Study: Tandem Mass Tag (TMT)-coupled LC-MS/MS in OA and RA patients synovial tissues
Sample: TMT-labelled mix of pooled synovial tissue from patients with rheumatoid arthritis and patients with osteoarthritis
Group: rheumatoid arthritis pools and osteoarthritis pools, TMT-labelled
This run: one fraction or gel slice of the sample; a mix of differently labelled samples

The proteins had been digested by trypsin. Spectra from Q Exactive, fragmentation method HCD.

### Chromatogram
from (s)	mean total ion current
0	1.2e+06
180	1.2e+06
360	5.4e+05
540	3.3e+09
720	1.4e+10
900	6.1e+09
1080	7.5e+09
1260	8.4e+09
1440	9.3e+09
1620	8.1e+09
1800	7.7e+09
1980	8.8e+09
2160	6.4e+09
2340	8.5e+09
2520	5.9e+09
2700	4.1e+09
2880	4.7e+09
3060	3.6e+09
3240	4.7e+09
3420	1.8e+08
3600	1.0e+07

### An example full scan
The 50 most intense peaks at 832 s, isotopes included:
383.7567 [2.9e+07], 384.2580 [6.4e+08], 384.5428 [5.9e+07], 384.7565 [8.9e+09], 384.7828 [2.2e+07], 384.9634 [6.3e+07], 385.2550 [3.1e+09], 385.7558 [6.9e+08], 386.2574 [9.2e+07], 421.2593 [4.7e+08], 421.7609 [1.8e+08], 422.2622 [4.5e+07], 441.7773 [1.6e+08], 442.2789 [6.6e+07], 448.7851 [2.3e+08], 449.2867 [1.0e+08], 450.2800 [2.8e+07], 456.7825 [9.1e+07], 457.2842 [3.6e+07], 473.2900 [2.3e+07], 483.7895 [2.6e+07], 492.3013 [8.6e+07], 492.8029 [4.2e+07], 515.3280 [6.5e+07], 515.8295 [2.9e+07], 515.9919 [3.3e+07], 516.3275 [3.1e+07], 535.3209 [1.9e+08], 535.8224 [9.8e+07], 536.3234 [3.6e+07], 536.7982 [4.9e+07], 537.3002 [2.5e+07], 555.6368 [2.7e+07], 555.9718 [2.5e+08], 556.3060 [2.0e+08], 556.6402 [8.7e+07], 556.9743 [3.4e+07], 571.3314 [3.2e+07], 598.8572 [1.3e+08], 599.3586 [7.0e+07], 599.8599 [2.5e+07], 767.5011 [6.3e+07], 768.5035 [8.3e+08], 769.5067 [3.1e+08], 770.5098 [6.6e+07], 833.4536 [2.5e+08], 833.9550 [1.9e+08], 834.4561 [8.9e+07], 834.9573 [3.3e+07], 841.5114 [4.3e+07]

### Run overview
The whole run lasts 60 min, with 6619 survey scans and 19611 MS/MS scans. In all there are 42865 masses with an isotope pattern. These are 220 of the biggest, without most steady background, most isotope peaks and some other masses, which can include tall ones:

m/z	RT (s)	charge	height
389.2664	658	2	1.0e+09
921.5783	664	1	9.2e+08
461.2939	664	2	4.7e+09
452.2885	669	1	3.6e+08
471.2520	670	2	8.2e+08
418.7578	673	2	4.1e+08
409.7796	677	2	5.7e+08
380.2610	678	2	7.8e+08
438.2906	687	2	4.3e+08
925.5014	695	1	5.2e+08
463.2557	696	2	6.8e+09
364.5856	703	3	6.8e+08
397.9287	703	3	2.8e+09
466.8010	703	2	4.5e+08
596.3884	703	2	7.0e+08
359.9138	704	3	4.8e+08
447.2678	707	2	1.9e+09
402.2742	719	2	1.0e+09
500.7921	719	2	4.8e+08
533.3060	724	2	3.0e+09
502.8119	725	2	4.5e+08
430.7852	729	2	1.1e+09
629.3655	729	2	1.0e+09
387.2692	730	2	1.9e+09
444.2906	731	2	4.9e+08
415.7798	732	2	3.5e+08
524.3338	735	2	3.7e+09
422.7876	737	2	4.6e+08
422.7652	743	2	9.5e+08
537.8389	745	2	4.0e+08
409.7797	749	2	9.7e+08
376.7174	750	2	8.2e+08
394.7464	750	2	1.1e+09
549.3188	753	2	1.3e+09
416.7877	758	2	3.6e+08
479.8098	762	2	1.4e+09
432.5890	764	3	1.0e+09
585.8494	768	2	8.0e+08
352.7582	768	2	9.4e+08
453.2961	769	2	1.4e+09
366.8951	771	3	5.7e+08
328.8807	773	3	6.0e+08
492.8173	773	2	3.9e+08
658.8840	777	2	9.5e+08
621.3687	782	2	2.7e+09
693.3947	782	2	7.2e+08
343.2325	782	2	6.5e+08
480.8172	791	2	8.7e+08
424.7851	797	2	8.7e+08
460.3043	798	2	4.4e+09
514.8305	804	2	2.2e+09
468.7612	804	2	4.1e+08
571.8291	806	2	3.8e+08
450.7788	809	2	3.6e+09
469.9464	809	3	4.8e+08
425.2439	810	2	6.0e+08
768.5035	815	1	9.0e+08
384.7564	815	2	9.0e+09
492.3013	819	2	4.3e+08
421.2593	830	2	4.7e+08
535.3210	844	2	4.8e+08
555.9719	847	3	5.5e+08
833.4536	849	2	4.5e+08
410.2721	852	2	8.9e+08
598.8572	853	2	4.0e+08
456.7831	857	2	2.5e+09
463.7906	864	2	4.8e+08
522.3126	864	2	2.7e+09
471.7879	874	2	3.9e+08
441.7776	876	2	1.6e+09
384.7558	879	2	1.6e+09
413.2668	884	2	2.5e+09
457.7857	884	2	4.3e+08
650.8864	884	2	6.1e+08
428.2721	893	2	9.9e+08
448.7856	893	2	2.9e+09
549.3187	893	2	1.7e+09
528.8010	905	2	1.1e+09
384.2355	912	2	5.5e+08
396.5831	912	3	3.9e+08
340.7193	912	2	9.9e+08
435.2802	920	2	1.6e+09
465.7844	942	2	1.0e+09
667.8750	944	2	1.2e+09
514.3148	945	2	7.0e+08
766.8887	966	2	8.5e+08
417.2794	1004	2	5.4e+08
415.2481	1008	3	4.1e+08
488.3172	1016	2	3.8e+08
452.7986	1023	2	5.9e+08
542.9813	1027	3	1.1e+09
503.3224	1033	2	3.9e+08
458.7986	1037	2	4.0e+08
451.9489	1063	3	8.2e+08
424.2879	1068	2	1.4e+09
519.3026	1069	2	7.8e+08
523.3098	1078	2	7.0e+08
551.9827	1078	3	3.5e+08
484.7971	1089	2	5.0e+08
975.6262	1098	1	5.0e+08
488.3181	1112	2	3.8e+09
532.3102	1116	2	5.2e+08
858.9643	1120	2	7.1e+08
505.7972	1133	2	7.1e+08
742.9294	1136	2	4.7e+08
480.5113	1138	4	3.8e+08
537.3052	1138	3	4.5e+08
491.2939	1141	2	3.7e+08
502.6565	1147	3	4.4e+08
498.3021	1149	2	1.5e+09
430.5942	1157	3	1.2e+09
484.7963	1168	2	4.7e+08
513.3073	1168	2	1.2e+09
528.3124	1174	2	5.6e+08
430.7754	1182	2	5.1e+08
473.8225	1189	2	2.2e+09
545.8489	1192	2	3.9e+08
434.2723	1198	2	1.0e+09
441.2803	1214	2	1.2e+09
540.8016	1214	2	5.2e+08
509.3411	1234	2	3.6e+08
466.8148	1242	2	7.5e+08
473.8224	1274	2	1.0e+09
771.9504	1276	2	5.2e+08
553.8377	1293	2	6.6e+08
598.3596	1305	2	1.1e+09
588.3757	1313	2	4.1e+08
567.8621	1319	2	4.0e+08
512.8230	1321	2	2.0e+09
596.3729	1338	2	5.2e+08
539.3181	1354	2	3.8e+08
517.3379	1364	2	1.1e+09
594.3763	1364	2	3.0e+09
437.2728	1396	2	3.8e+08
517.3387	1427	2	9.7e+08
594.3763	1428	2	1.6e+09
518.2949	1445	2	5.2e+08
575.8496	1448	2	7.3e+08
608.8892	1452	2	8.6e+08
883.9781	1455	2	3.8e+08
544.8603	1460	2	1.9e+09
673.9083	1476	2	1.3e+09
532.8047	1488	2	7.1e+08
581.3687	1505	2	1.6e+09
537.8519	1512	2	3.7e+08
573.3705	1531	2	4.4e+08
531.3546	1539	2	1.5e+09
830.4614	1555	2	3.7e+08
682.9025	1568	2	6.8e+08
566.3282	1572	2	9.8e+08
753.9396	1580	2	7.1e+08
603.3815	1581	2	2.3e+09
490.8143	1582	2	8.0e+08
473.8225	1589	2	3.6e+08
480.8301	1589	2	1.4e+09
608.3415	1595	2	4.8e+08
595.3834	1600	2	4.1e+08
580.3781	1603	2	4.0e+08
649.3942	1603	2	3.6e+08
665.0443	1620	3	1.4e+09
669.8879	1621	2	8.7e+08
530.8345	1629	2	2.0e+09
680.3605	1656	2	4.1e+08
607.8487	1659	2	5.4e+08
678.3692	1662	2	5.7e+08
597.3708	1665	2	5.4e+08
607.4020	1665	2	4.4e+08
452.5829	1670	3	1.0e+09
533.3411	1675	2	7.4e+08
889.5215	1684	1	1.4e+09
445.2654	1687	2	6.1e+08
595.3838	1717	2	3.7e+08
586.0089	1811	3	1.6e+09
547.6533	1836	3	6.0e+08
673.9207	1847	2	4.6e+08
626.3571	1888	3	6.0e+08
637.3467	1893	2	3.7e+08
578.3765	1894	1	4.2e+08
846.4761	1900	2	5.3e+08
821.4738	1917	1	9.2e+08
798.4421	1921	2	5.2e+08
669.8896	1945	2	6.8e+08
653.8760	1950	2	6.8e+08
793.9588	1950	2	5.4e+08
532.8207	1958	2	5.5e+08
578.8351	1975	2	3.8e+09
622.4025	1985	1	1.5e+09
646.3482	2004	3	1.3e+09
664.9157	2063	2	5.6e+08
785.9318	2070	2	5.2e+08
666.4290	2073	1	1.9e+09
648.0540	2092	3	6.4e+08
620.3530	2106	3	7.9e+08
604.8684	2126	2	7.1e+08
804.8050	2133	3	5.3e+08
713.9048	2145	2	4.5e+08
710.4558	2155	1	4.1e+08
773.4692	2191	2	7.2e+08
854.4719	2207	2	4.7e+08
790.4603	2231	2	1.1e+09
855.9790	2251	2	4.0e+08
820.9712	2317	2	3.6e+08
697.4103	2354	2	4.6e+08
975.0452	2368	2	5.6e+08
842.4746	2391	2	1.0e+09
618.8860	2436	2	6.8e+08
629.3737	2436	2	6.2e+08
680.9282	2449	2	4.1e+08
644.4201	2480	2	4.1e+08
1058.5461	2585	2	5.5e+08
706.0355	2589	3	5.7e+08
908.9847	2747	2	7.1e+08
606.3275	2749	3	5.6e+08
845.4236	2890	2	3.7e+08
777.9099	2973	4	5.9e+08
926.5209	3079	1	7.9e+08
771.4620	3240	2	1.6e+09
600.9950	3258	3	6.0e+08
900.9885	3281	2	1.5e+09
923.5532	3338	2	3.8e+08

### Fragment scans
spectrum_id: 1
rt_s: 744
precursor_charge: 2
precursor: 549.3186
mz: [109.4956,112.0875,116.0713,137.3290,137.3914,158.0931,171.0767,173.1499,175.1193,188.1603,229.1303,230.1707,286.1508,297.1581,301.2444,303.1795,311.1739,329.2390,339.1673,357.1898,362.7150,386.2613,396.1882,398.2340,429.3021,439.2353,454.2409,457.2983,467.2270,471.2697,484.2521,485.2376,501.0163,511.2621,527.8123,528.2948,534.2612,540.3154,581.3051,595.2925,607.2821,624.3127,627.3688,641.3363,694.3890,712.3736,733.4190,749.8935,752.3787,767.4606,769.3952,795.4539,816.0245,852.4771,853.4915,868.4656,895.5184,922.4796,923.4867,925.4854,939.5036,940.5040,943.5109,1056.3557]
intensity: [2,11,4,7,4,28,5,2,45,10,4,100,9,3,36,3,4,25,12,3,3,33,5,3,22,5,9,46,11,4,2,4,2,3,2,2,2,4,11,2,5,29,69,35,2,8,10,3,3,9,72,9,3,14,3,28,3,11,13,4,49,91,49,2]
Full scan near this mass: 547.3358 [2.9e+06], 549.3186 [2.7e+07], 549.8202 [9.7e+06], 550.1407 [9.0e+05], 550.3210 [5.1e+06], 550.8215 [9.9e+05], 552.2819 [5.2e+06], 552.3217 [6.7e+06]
Identified fragments:
112.0875 → imm. R-NH3
158.0931 → y1-NH3
171.0767 → internal-P(ox)G
175.1193 → y1
229.1303 → y2-NH3
230.1707 → tag ion
286.1508 → y3-NH3
297.1581 → internal-PAGA
301.2444 → a1
303.1795 → y3
329.2390 → b1
339.1673 → internal-AP(ox)GP
357.1898 → y4-NH3
386.2613 → b2
396.1882 → internal-P(ox)GPAG
429.3021 → a3
454.2409 → y5-NH3
457.2983 → b3
467.2270 → internal-P(ox)GPAGA
471.2697 → y5
511.2621 → y6-NH3
528.2948 → y6
540.3154 → prec-H2O++
624.3127 → y7-NH3
627.3688 → b5
641.3363 → y7
712.3736 → y8
752.3787 → y9-NH3
767.4606 → a7
769.3952 → y9
795.4539 → b7
852.4771 → b8
First choice: (tmt)-VGAP(ox)GPAGAR (prob. 0.90)

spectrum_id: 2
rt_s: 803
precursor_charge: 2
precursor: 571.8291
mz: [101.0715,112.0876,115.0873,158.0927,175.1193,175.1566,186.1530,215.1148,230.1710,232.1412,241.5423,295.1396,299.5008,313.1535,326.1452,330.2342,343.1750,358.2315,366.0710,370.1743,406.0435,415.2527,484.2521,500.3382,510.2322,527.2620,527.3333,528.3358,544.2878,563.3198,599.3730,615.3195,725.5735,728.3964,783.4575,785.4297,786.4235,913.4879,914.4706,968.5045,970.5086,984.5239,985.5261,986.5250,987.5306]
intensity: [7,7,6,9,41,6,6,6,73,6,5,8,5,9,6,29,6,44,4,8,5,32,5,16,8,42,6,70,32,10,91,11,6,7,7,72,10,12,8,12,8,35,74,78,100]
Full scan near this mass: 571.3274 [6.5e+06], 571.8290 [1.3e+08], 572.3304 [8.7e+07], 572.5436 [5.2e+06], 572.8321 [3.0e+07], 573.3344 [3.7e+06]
Identified fragments:
101.0715 → imm. Q
112.0876 → imm. R-NH3
158.0927 → y1-NH3
175.1193 → y1
215.1148 → y2-NH3
230.1710 → tag ion
232.1412 → y2
295.1396 → internal-QSP-H2O
313.1535 → internal-QSP
330.2342 → a1
358.2315 → b1
370.1743 → internal-QSPG
500.3382 → a3
527.2620 → y5-NH3
528.3358 → b3
544.2878 → y5
563.3198 → prec-NH3++
599.3730 → b4
615.3195 → y6
785.4297 → y8
First choice: (tmt)-QLGAQSPGR (prob. 0.90)

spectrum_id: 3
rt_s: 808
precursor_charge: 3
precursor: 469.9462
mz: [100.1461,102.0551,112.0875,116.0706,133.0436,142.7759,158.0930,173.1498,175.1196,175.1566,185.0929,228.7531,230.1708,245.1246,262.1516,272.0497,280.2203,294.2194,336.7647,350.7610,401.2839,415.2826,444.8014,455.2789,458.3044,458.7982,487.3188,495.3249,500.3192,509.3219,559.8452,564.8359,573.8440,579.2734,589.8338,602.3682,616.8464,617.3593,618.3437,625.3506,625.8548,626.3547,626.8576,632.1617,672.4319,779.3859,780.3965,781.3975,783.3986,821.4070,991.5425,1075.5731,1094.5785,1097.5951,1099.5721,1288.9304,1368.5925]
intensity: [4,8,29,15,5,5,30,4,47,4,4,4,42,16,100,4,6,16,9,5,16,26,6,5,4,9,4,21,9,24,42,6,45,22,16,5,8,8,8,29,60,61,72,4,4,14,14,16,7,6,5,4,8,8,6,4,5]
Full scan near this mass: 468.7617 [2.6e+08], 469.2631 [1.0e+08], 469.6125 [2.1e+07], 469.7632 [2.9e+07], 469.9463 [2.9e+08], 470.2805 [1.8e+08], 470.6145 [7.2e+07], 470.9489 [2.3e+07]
Identified fragments:
102.0551 → imm. E
112.0875 → imm. R-NH3
158.0930 → y1-NH3
175.1196 → y1
230.1708 → tag ion
245.1246 → y2-NH3
262.1516 → y2
294.2194 → b1++
350.7610 → b2++
415.2826 → b3++
458.7982 → b4++
500.3192 → b5-H2O++
509.3219 → b5++
564.8359 → b6-H2O++
573.8440 → b6++
579.2734 → y5
617.3593 → b7++
821.4070 → y7
First choice: (tmt)-K(tmt)LESTESR (prob. 0.99)

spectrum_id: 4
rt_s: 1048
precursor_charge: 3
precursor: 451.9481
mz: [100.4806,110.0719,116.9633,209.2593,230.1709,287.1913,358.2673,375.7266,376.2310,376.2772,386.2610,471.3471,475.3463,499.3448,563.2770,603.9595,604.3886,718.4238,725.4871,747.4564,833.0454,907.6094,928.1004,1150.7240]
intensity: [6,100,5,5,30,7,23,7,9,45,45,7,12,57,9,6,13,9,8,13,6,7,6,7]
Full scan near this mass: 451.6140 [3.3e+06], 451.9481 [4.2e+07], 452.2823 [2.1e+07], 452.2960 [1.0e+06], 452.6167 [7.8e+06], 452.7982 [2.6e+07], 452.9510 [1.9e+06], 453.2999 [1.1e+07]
Identified fragments:
110.0719 → imm. H
230.1709 → tag ion
287.1913 → b1
358.2673 → a2
375.7266 → b5++
376.2772 → y1
386.2610 → b2
471.3471 → a3
475.3463 → y2
499.3448 → b3
604.3886 → y3
718.4238 → y4
First choice: (tmt)-GVLHNEVK(tmt) (prob. 0.99)

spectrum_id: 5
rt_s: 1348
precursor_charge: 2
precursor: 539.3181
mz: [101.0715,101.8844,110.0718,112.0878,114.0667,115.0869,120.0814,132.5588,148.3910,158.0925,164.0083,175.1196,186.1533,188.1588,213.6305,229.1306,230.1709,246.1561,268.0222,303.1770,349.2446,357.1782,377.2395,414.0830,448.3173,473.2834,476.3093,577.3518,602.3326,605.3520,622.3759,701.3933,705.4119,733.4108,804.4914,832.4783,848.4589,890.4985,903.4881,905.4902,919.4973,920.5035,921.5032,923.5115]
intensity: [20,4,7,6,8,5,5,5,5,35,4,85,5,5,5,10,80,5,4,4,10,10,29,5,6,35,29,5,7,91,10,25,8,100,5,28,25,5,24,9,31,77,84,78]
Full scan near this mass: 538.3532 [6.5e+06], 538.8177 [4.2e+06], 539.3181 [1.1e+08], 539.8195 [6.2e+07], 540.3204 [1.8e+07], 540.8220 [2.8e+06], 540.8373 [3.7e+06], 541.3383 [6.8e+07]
Identified fragments:
101.0715 → imm. Q
112.0878 → imm. R-NH3
120.0814 → imm. F
158.0925 → y1-NH3
175.1196 → y1
229.1306 → y2-NH3
230.1709 → tag ion
246.1561 → y2
349.2446 → a1
357.1782 → internal-VEQ
377.2395 → b1
448.3173 → a2
473.2834 → y4
476.3093 → b2
577.3518 → a3
602.3326 → y5
605.3520 → b3
701.3933 → y6
705.4119 → a4
733.4108 → b4
832.4783 → b5
First choice: (tmt)-FVEQVAR (prob. 0.99)

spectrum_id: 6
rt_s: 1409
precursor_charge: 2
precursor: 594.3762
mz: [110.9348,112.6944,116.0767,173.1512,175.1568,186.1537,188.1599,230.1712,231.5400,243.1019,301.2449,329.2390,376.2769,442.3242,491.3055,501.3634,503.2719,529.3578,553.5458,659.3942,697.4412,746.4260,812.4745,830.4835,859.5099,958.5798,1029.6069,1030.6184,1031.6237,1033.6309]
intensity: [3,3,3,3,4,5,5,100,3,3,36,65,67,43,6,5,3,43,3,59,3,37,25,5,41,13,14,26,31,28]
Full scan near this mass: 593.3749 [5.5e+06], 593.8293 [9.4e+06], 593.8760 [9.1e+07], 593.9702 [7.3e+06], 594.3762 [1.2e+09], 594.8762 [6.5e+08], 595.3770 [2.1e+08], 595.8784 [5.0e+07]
Identified fragments:
230.1712 → tag ion
301.2449 → a1
329.2390 → b1
376.2769 → y1
442.3242 → b2
491.3055 → y2
501.3634 → a3
529.3578 → b3
659.3942 → y4
697.4412 → b5
746.4260 → y5
812.4745 → b6
859.5099 → y6
First choice: (tmt)-VLSPADK(tmt) (prob. 0.99)

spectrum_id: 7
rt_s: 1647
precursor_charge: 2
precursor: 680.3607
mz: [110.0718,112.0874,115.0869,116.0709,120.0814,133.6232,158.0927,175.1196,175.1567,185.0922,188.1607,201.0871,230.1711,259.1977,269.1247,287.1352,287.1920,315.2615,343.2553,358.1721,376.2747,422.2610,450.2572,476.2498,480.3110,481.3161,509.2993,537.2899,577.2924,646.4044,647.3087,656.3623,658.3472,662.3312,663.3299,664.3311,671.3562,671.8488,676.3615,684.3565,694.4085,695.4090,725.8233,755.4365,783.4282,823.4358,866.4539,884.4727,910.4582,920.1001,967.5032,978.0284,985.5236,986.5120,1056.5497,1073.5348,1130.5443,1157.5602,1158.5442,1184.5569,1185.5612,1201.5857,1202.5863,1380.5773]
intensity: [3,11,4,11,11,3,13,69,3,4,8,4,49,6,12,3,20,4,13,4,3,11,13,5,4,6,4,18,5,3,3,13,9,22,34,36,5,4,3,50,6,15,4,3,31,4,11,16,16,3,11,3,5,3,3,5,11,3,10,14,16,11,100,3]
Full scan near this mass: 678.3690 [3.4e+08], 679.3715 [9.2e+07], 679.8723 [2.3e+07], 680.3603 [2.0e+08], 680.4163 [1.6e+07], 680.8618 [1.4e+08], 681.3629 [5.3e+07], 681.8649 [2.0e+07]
Identified fragments:
112.0874 → imm. R-NH3
120.0814 → imm. F
158.0927 → y1-NH3
175.1196 → y1
201.0871 → internal-AE
230.1711 → tag ion
259.1977 → a1
287.1352 → y2-NH3
287.1920 → b1
358.1721 → y3-NH3
422.2610 → a2
450.2572 → b2
476.2498 → y4
509.2993 → a3
537.2899 → b3
577.2924 → y5
656.3623 → a4
658.3472 → y6-H2O
671.3562 → prec-H2O++
671.8488 → prec-NH3++
676.3615 → y6
684.3565 → b4
755.4365 → a5
783.4282 → b5
823.4358 → y7
866.4539 → b6-H2O
884.4727 → b6
910.4582 → y8
967.5032 → b7-H2O
985.5236 → b7
1056.5497 → b8
1073.5348 → y9
First choice: (tmt)-GYSFVTTAER (prob. 0.99)

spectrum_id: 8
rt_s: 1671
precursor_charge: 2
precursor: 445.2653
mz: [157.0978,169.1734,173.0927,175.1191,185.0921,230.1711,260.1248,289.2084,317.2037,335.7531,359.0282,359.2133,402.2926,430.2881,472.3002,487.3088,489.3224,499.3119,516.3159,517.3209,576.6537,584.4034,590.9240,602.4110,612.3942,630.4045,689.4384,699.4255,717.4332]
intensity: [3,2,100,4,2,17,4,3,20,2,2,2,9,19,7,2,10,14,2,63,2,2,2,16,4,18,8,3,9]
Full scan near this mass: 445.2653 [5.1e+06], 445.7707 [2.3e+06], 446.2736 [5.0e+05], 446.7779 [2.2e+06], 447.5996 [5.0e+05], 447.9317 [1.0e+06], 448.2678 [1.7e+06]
Identified fragments:
157.0978 → internal-SP-CO
173.0927 → y2
185.0921 → internal-SP
230.1711 → tag ion
260.1248 → y3
289.2084 → a1
317.2037 → b1
402.2926 → a2
430.2881 → b2
489.3224 → a3
499.3119 → b3-H2O
517.3209 → b3
602.4110 → a4
612.3942 → b4-H2O
630.4045 → b4
689.4384 → a5
699.4255 → b5-H2O
717.4332 → b5
First choice: (tmt)-SLSLSPG (prob. 0.95)

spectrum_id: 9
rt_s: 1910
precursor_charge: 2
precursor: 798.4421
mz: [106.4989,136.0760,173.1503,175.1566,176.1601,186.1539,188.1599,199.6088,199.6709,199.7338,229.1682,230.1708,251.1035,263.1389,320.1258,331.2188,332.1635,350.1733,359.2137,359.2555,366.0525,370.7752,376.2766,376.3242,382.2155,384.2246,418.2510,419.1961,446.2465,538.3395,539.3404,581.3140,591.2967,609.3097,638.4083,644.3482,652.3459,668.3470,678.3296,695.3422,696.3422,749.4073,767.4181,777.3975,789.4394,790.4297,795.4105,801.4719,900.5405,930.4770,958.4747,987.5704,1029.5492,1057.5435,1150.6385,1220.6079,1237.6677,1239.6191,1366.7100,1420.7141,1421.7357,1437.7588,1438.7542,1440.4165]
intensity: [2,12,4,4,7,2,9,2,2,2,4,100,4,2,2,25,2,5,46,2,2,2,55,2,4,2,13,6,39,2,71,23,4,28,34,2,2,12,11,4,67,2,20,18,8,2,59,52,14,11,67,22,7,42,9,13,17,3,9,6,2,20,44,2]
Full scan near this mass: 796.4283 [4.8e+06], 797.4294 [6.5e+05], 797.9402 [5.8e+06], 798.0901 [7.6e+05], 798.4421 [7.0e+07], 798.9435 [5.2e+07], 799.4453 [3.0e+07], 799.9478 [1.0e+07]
Identified fragments:
136.0760 → imm. Y
230.1708 → tag ion
251.1035 → internal-SY
263.1389 → internal-VY
331.2188 → a1
332.1635 → internal-YSV-H2O
350.1733 → internal-YSV
359.2137 → b1
376.2766 → y1
418.2510 → a2
446.2465 → b2
539.3404 → y2
581.3140 → a3
591.2967 → b3-H2O
609.3097 → b3
638.4083 → y3
668.3470 → a4
678.3296 → b4-H2O
696.3422 → b4
767.4181 → a5
777.3975 → b5-H2O
789.4394 → prec-H2O++
795.4105 → b5
801.4719 → y4
900.5405 → y5
930.4770 → a6
958.4747 → b6
987.5704 → y6
1029.5492 → a7
1057.5435 → b7
1150.6385 → y7
1220.6079 → b8
1237.6677 → y8
First choice: (tmt)-ESYSVYVYK(tmt) (prob. 0.99)

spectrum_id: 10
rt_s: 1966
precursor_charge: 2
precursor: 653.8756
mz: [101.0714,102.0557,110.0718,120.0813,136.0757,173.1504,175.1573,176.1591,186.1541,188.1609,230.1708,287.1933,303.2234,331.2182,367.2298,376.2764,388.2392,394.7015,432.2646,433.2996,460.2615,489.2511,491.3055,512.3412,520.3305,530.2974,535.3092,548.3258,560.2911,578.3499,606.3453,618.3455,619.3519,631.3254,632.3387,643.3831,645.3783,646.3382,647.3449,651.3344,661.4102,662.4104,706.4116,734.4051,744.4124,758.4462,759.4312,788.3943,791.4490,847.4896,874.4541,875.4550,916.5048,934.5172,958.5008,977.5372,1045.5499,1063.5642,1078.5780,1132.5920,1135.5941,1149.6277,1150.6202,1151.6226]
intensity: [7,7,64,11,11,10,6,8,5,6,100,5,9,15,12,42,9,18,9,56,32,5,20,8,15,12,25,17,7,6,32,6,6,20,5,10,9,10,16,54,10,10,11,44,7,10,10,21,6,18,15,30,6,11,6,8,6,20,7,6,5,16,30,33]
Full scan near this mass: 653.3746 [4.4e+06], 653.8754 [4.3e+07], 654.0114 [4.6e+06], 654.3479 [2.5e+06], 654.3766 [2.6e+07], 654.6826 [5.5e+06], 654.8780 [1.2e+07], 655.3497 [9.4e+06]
Identified fragments:
102.0557 → imm. E
230.1708 → tag ion
303.2234 → a1
331.2182 → b1
376.2764 → y1
432.2646 → a2
433.2996 → y2
460.2615 → b2
548.3258 → y3
618.3455 → a3
646.3382 → b3
661.4102 → y4
759.4312 → b4
847.4896 → y5
874.4541 → b5
First choice: (tmt)-TEWLDGK(tmt) (prob. 0.99)

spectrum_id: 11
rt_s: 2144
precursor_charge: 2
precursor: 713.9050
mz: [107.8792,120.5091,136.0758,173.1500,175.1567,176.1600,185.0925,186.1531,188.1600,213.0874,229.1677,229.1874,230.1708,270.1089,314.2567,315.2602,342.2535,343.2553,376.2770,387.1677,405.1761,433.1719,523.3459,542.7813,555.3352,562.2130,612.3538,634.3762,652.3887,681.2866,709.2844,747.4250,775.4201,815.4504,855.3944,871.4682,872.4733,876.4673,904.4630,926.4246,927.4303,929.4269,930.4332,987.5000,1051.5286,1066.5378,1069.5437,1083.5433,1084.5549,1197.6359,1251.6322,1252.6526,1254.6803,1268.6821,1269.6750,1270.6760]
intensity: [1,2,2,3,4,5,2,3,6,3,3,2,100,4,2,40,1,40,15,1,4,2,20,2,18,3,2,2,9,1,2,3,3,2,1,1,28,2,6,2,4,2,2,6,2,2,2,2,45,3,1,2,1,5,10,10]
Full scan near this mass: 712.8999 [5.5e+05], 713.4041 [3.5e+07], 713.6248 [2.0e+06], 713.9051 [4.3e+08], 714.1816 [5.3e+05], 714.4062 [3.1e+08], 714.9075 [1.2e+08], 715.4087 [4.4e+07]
Identified fragments:
136.0758 → imm. Y
185.0925 → internal-PD-CO
213.0874 → internal-PD
230.1708 → tag ion
270.1089 → internal-PDG
315.2602 → a1
343.2553 → b1
376.2770 → y1
433.1719 → internal-PDGY
523.3459 → y2
542.7813 → y7++
555.3352 → b3
562.2130 → internal-PDGYE
612.3538 → b4
634.3762 → y3-H2O
652.3887 → y3
709.2844 → internal-PDGYEF
747.4250 → a5
775.4201 → b5
815.4504 → y4
872.4733 → y5
876.4673 → a6
904.4630 → b6
987.5000 → y6
1051.5286 → b7
1066.5378 → y7-H2O
1084.5549 → y7
First choice: (tmt)-LPDGYEFK(tmt) (prob. 0.99)

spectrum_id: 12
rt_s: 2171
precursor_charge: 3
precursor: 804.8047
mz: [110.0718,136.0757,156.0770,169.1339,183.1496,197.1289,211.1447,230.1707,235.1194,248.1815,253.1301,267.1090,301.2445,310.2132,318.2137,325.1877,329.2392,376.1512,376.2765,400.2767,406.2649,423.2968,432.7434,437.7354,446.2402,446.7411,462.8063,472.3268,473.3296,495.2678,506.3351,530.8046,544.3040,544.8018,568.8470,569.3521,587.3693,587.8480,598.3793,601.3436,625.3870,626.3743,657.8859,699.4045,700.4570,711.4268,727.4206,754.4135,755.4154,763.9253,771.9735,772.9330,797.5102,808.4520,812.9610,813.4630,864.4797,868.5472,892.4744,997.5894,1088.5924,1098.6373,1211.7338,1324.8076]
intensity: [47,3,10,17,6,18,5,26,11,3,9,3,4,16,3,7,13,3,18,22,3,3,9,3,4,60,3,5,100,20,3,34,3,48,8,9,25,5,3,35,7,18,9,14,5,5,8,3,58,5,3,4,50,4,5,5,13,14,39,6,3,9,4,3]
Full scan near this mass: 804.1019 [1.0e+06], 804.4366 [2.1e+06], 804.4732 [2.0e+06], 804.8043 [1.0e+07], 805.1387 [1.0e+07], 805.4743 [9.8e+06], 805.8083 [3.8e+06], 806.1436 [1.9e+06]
Identified fragments:
110.0718 → imm. H
169.1339 → internal-PV-CO
183.1496 → internal-PL-CO
197.1289 → internal-PV
211.1447 → internal-PL
230.1707 → tag ion
235.1194 → internal-HP
267.1090 → internal-EH
301.2445 → a1
310.2132 → internal-PVL
325.1877 → internal-PLN
329.2392 → b1
376.2765 → y1
400.2767 → b2
423.2968 → internal-PVLL
437.7354 → b6-H2O++
446.7411 → b6++
473.3296 → y2
495.2678 → b7++
544.8018 → b8++
587.3693 → y3
598.3793 → a4
601.3436 → b9++
626.3743 → b4
657.8859 → b10++
699.4045 → b11-H2O++
700.4570 → y4
727.4206 → a5
755.4154 → b5
763.9253 → b12-H2O++
772.9330 → b12++
797.5102 → y5
808.4520 → b13++
864.4797 → a6
868.5472 → y6
892.4744 → b6
997.5894 → y7
1088.5924 → b8
1098.6373 → y8
1324.8076 → y10
First choice: (tmt)-VAPEEHPVLLTEAPLNPK(tmt) (prob. 0.99)

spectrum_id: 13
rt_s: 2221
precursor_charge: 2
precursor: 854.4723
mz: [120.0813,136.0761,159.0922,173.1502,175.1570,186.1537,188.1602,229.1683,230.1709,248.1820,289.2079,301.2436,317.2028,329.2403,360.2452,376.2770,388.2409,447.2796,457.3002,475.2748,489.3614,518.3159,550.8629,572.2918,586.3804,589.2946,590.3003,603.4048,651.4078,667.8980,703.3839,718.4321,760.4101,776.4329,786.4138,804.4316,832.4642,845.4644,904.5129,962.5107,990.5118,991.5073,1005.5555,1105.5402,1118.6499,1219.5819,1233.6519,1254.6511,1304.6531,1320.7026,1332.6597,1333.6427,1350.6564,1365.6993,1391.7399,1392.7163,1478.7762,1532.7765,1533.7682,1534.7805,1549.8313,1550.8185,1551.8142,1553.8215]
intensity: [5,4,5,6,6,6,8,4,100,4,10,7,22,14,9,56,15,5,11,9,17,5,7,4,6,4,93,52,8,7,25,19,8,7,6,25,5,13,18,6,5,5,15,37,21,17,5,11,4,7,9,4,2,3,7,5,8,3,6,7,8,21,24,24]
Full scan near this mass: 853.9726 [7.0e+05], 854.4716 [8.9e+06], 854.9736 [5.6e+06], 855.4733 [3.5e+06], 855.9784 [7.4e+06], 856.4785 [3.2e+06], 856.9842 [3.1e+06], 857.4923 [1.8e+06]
Identified fragments:
159.0922 → imm. W
230.1709 → tag ion
289.2079 → a1
317.2028 → b1
360.2452 → a2
376.2770 → y1
388.2409 → b2
447.2796 → a3
475.2748 → b3
489.3614 → y2
572.2918 → b4-H2O
586.3804 → y3-NH3
590.3003 → b4
603.4048 → y3
703.3839 → b5
718.4321 → y4
776.4329 → a6
804.4316 → b6
845.4644 → prec-H2O++
904.5129 → y5
962.5107 → a7
990.5118 → b7
991.5073 → b7 iso1
1005.5555 → y6
1105.5402 → b8
1118.6499 → y7
1219.5819 → b9
1320.7026 → y9
1332.6597 → b10
1391.7399 → y10
First choice: (tmt)-SASDLTWDNLK(tmt) (prob. 0.99)

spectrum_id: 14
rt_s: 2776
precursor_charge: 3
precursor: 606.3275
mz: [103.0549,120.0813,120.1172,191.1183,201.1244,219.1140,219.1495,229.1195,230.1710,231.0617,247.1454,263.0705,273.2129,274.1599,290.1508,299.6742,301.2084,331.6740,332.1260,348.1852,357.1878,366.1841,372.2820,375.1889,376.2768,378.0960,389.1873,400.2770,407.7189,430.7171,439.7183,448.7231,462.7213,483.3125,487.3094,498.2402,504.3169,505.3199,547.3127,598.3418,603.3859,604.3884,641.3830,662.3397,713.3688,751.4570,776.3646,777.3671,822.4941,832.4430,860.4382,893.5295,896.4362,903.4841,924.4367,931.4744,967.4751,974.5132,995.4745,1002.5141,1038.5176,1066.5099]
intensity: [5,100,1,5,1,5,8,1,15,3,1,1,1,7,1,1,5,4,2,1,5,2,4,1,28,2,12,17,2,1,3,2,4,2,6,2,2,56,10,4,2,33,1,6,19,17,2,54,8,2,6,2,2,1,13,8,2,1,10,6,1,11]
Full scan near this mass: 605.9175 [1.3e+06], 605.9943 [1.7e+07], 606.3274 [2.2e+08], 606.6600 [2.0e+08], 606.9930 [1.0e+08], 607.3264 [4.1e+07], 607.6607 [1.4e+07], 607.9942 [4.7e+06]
Identified fragments:
120.0813 → imm. F
191.1183 → internal-FA-CO
201.1244 → internal-VE-CO
219.1140 → internal-FA
219.1495 → internal-FV-CO
229.1195 → internal-VE
230.1710 → tag ion
231.0617 → internal-DD
247.1454 → internal-FV
263.0705 → internal-M(ox)D
273.2129 → a1
290.1508 → internal-FAA
301.2084 → b1
372.2820 → a2
376.2768 → y1
378.0960 → internal-M(ox)DD
400.2770 → b2
483.3125 → b3-CH4SO
487.3094 → y2-H2O
505.3199 → y2
547.3127 → b3
598.3418 → b4-CH4SO
604.3884 → y3
662.3397 → b4
713.3688 → b5-CH4SO
751.4570 → y4
777.3671 → b5
822.4941 → y5
860.4382 → b6-CH4SO
893.5295 → y6
896.4362 → a6
924.4367 → b6
931.4744 → b7-CH4SO
967.4751 → a7
995.4745 → b7
1002.5141 → b8-CH4SO
1038.5176 → a8
1066.5099 → b8
First choice: (tmt)-AVM(ox)DDFAAFVEK(tmt) (prob. 0.99)

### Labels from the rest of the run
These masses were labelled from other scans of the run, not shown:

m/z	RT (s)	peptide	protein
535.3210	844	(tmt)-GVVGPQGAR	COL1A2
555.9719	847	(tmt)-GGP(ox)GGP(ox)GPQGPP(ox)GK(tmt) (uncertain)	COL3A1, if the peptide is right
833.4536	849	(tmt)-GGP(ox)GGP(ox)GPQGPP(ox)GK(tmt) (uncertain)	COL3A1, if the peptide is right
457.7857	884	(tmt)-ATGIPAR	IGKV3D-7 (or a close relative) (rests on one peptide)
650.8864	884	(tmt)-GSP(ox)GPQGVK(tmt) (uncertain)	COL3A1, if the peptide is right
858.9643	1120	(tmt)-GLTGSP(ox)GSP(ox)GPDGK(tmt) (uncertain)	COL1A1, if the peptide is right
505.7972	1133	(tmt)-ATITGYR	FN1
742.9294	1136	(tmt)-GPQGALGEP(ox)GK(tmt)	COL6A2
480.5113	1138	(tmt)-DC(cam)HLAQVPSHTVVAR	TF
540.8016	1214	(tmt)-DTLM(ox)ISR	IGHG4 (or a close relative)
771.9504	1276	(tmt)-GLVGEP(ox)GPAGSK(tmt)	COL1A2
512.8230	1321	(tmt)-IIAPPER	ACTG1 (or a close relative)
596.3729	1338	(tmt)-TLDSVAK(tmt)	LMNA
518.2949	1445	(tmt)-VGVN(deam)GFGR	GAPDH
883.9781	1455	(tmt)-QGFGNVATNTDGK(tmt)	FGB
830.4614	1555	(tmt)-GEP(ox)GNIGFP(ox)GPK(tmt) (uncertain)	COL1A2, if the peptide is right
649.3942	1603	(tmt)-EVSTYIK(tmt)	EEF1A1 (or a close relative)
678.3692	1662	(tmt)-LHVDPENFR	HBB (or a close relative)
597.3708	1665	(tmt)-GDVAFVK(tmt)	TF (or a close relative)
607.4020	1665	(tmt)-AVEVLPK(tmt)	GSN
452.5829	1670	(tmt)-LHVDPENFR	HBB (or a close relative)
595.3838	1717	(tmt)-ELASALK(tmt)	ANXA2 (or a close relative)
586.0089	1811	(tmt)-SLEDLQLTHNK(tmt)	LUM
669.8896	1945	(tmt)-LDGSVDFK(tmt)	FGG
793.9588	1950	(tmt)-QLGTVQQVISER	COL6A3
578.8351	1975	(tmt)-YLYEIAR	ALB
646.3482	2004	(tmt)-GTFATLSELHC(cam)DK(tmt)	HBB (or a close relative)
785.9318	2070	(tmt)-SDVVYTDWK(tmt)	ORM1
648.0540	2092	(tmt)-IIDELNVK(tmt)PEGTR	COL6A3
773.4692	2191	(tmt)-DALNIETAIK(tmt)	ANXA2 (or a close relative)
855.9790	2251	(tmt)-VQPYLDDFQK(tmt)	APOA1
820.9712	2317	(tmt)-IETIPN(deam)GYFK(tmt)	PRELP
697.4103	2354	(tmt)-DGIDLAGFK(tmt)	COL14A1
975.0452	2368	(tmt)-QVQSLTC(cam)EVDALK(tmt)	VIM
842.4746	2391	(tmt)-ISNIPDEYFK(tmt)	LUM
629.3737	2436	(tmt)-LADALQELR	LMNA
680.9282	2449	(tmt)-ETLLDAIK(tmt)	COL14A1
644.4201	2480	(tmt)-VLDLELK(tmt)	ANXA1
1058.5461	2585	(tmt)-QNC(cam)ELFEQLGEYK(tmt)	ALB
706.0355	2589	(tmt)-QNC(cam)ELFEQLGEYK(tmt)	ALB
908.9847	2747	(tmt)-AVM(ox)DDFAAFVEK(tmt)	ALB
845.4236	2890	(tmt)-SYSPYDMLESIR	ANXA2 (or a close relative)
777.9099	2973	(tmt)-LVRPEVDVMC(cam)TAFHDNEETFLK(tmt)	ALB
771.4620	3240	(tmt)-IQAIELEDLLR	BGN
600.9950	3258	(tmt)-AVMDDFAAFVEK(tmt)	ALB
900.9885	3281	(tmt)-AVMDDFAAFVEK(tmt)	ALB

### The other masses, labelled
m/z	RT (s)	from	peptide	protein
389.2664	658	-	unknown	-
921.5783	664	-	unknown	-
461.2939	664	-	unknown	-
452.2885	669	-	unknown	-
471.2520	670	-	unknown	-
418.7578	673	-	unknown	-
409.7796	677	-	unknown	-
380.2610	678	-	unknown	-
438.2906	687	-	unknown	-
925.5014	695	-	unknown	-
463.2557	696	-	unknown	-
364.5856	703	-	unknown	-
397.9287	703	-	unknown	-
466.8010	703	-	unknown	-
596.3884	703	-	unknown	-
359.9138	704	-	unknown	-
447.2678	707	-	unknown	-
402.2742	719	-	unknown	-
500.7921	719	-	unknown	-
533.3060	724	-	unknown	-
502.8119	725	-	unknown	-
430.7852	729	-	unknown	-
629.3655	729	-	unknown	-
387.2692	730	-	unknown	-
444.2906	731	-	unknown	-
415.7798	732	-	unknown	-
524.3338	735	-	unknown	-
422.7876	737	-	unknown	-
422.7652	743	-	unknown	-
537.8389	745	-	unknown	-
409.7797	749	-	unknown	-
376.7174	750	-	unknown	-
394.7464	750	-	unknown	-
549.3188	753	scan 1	(tmt)-VGAP(ox)GPAGAR	COL1A2
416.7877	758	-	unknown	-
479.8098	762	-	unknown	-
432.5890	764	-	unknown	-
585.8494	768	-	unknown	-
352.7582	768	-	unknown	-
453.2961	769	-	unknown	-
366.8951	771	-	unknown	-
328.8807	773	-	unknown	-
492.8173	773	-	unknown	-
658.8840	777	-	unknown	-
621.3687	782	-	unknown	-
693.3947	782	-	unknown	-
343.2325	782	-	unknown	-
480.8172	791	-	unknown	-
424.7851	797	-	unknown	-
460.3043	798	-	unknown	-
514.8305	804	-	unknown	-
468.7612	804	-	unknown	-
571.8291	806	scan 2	(tmt)-QLGAQSPGR	MAP1B (or a close relative)
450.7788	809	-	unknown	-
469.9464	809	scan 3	(tmt)-K(tmt)LESTESR	LMNA
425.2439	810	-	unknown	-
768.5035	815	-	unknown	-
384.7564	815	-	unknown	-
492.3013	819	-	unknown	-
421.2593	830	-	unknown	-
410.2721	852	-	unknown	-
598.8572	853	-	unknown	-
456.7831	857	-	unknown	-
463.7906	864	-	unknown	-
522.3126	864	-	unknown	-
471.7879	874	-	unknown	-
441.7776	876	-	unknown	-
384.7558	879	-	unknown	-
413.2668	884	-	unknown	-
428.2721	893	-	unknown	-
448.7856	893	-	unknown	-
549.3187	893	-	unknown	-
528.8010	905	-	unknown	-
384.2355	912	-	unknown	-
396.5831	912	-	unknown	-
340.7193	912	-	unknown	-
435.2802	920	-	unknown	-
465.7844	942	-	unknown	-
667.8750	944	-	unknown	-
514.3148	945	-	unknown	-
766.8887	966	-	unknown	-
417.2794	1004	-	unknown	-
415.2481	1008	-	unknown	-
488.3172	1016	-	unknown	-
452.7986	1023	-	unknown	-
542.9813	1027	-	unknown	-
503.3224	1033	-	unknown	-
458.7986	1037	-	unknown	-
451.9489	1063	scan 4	(tmt)-GVLHNEVK(tmt)	PRG4
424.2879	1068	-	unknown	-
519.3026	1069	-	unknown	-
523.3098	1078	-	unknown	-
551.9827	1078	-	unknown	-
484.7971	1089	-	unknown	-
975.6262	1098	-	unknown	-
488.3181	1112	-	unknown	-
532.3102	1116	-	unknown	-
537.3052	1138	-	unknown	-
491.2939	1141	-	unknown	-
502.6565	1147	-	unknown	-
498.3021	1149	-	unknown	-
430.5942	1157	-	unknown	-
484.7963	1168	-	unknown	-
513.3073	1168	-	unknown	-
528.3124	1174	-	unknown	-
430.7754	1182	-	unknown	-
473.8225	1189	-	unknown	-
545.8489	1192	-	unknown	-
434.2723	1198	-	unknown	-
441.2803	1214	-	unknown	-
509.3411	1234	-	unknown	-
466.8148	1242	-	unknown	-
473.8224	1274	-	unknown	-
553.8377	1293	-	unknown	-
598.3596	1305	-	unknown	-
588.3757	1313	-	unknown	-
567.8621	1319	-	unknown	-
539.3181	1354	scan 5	(tmt)-FVEQVAR	COL6A2
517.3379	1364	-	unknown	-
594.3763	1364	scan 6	(tmt)-VLSPADK(tmt)	HBA1 (or a close relative)
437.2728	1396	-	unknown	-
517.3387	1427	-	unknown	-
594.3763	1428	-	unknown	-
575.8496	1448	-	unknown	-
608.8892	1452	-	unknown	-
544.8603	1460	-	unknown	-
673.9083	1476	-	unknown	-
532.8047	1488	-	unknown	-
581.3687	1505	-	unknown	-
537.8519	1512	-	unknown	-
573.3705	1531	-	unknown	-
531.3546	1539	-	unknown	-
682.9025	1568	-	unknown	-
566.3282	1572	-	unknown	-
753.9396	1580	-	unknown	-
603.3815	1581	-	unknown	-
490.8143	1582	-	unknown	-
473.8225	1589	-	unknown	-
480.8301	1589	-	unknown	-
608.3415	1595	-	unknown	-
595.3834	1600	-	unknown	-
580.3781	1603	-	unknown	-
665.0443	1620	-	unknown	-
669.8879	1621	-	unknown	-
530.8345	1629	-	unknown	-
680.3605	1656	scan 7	(tmt)-GYSFVTTAER	ACTA1 (or a close relative)
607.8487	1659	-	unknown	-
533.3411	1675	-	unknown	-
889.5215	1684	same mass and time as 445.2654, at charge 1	(tmt)-SLSLSPG	Immunoglobulin gamma-1 heavy chain (P0DOX5) (or a close relative)
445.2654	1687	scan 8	(tmt)-SLSLSPG	Immunoglobulin gamma-1 heavy chain (P0DOX5) (or a close relative)
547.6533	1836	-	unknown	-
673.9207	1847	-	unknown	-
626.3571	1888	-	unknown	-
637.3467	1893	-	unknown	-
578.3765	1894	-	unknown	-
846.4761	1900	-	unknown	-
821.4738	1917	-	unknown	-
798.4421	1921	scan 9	(tmt)-ESYSVYVYK(tmt)	H2BC12 (or a close relative)
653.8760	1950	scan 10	(tmt)-TEWLDGK(tmt)	PPIA (or a close relative)
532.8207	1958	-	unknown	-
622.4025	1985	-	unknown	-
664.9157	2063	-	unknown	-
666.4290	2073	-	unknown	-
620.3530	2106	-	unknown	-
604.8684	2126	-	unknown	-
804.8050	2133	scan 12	(tmt)-VAPEEHPVLLTEAPLNPK(tmt)	ACTG1 (or a close relative)
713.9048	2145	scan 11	(tmt)-LPDGYEFK(tmt)	LGALS1
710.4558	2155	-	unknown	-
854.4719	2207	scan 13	(tmt)-SASDLTWDNLK(tmt)	TF
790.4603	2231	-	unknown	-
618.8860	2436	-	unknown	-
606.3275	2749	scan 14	(tmt)-AVM(ox)DDFAAFVEK(tmt)	ALB
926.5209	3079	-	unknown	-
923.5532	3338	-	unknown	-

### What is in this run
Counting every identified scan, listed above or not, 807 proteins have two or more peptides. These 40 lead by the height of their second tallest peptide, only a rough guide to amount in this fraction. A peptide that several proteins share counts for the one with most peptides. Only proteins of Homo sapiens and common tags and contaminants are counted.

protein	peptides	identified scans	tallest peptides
Albumin (ALB, P02768)	52	199	3.8e+09 3.2e+09 1.5e+09
Hemoglobin subunit beta (HBB, P68871)	10	25	1.3e+09 1.0e+09 1.8e+08
Lumican (LUM, P51884)	9	18	1.6e+09 1.0e+09 3.6e+07
Collagen alpha-3(VI) chain (COL6A3, P12111)	68	114	6.4e+08 6.0e+08 5.4e+08
Collagen alpha-1(III) chain (COL3A1, P02461)	17	24	6.1e+08 5.5e+08 1.8e+08
Serotransferrin (TF, P02787)	21	42	6.2e+08 5.4e+08 5.1e+08
Actin, cytoplasmic 2 (ACTG1, P63261) (or a close relative)	19	56	2.0e+09 5.3e+08 3.9e+08
Prelamin-A/C (LMNA, P02545)	20	38	6.2e+08 5.2e+08 4.8e+08
Collagen alpha-2(I) chain (COL1A2, P08123)	22	37	1.3e+09 5.2e+08 4.8e+08
Collagen alpha-1(XIV) chain (COL14A1, Q05707)	25	35	4.6e+08 4.1e+08 1.6e+08
Collagen alpha-2(VI) chain (COL6A2, P12110)	12	26	4.7e+08 3.8e+08 2.6e+08
Annexin A2 (ANXA2, P07355)	10	19	7.2e+08 3.7e+08 3.7e+08
Vimentin (VIM, P08670)	25	66	5.6e+08 3.4e+08 3.2e+08
Fibronectin (FN1, P02751)	39	57	7.1e+08 3.3e+08 2.6e+08
Peptidyl-prolyl cis-trans isomerase A (PPIA, P62937)	6	13	6.8e+08 3.2e+08 2.1e+07
Hemoglobin subunit alpha (HBA1, P69905)	13	25	3.0e+09 2.7e+08 2.5e+08
Apolipoprotein A-I (APOA1, P02647)	13	23	4.0e+08 2.6e+08 1.6e+08
Fibrinogen beta chain (FGB, P02675)	17	39	3.8e+08 2.5e+08 1.4e+08
Gelsolin (GSN, P06396)	11	17	4.4e+08 2.5e+08 1.4e+08
Immunoglobulin gamma-1 heavy chain (P0DOX5) (or a close relative)	4	9	6.1e+08 2.2e+08 4.3e+07
Myosin-1 (MYH1, P12882)	42	70	2.9e+08 2.1e+08 1.7e+08
Immunoglobulin heavy constant gamma 4 (IGHG4, P01861)	13	24	5.2e+08 2.1e+08 1.0e+08
Fibrinogen gamma chain (FGG, P02679)	16	32	6.8e+08 2.0e+08 1.5e+08
Collagen alpha-1(I) chain (COL1A1, P02452)	15	26	7.1e+08 2.0e+08 1.3e+08
Superoxide dismutase [Mn], mitochondrial (SOD2, P04179)	4	5	3.3e+08 2.0e+08 1.9e+07
Annexin A5 (ANXA5, P08758)	6	9	2.4e+08 1.8e+08 1.4e+07
Fibrinogen alpha chain (FGA, P02671)	12	23	2.4e+08 1.7e+08 4.6e+07
Neuroblast differentiation-associated protein AHNAK (AHNAK, Q09666)	60	79	1.7e+08 1.5e+08 1.0e+08
Glyceraldehyde-3-phosphate dehydrogenase (GAPDH, P04406)	9	21	5.2e+08 1.5e+08 1.5e+08
Endoplasmin (HSP90B1, P14625)	10	17	2.3e+08 1.5e+08 6.7e+07
Clusterin (CLU, P10909)	5	7	2.3e+08 1.5e+08 1.8e+07
Fibrillin-1 (FBN1, P35555)	18	23	1.7e+08 1.4e+08 1.1e+08
Immunoglobulin heavy constant alpha 1 (IGHA1, P01876)	3	5	2.6e+08 1.4e+08 4.4e+06
Actin, alpha skeletal muscle (ACTA1, P68133)	9	30	4.1e+08 1.3e+08 6.2e+07
Decorin (DCN, P07585)	10	29	1.5e+08 1.3e+08 1.2e+08
Alpha-crystallin B chain (CRYAB, P02511)	4	9	2.4e+08 1.3e+08 1.5e+07
Collagen alpha-1(VI) chain (COL6A1, P12109)	21	31	1.2e+08 1.2e+08 7.9e+07
Annexin A1 (ANXA1, P04083)	6	12	4.1e+08 1.2e+08 9.6e+07
Myosin-9 (MYH9, P35579)	21	32	2.2e+08 1.1e+08 9.0e+07
Vitamin D-binding protein (GC, P02774)	9	12	2.3e+08 1.1e+08 9.8e+07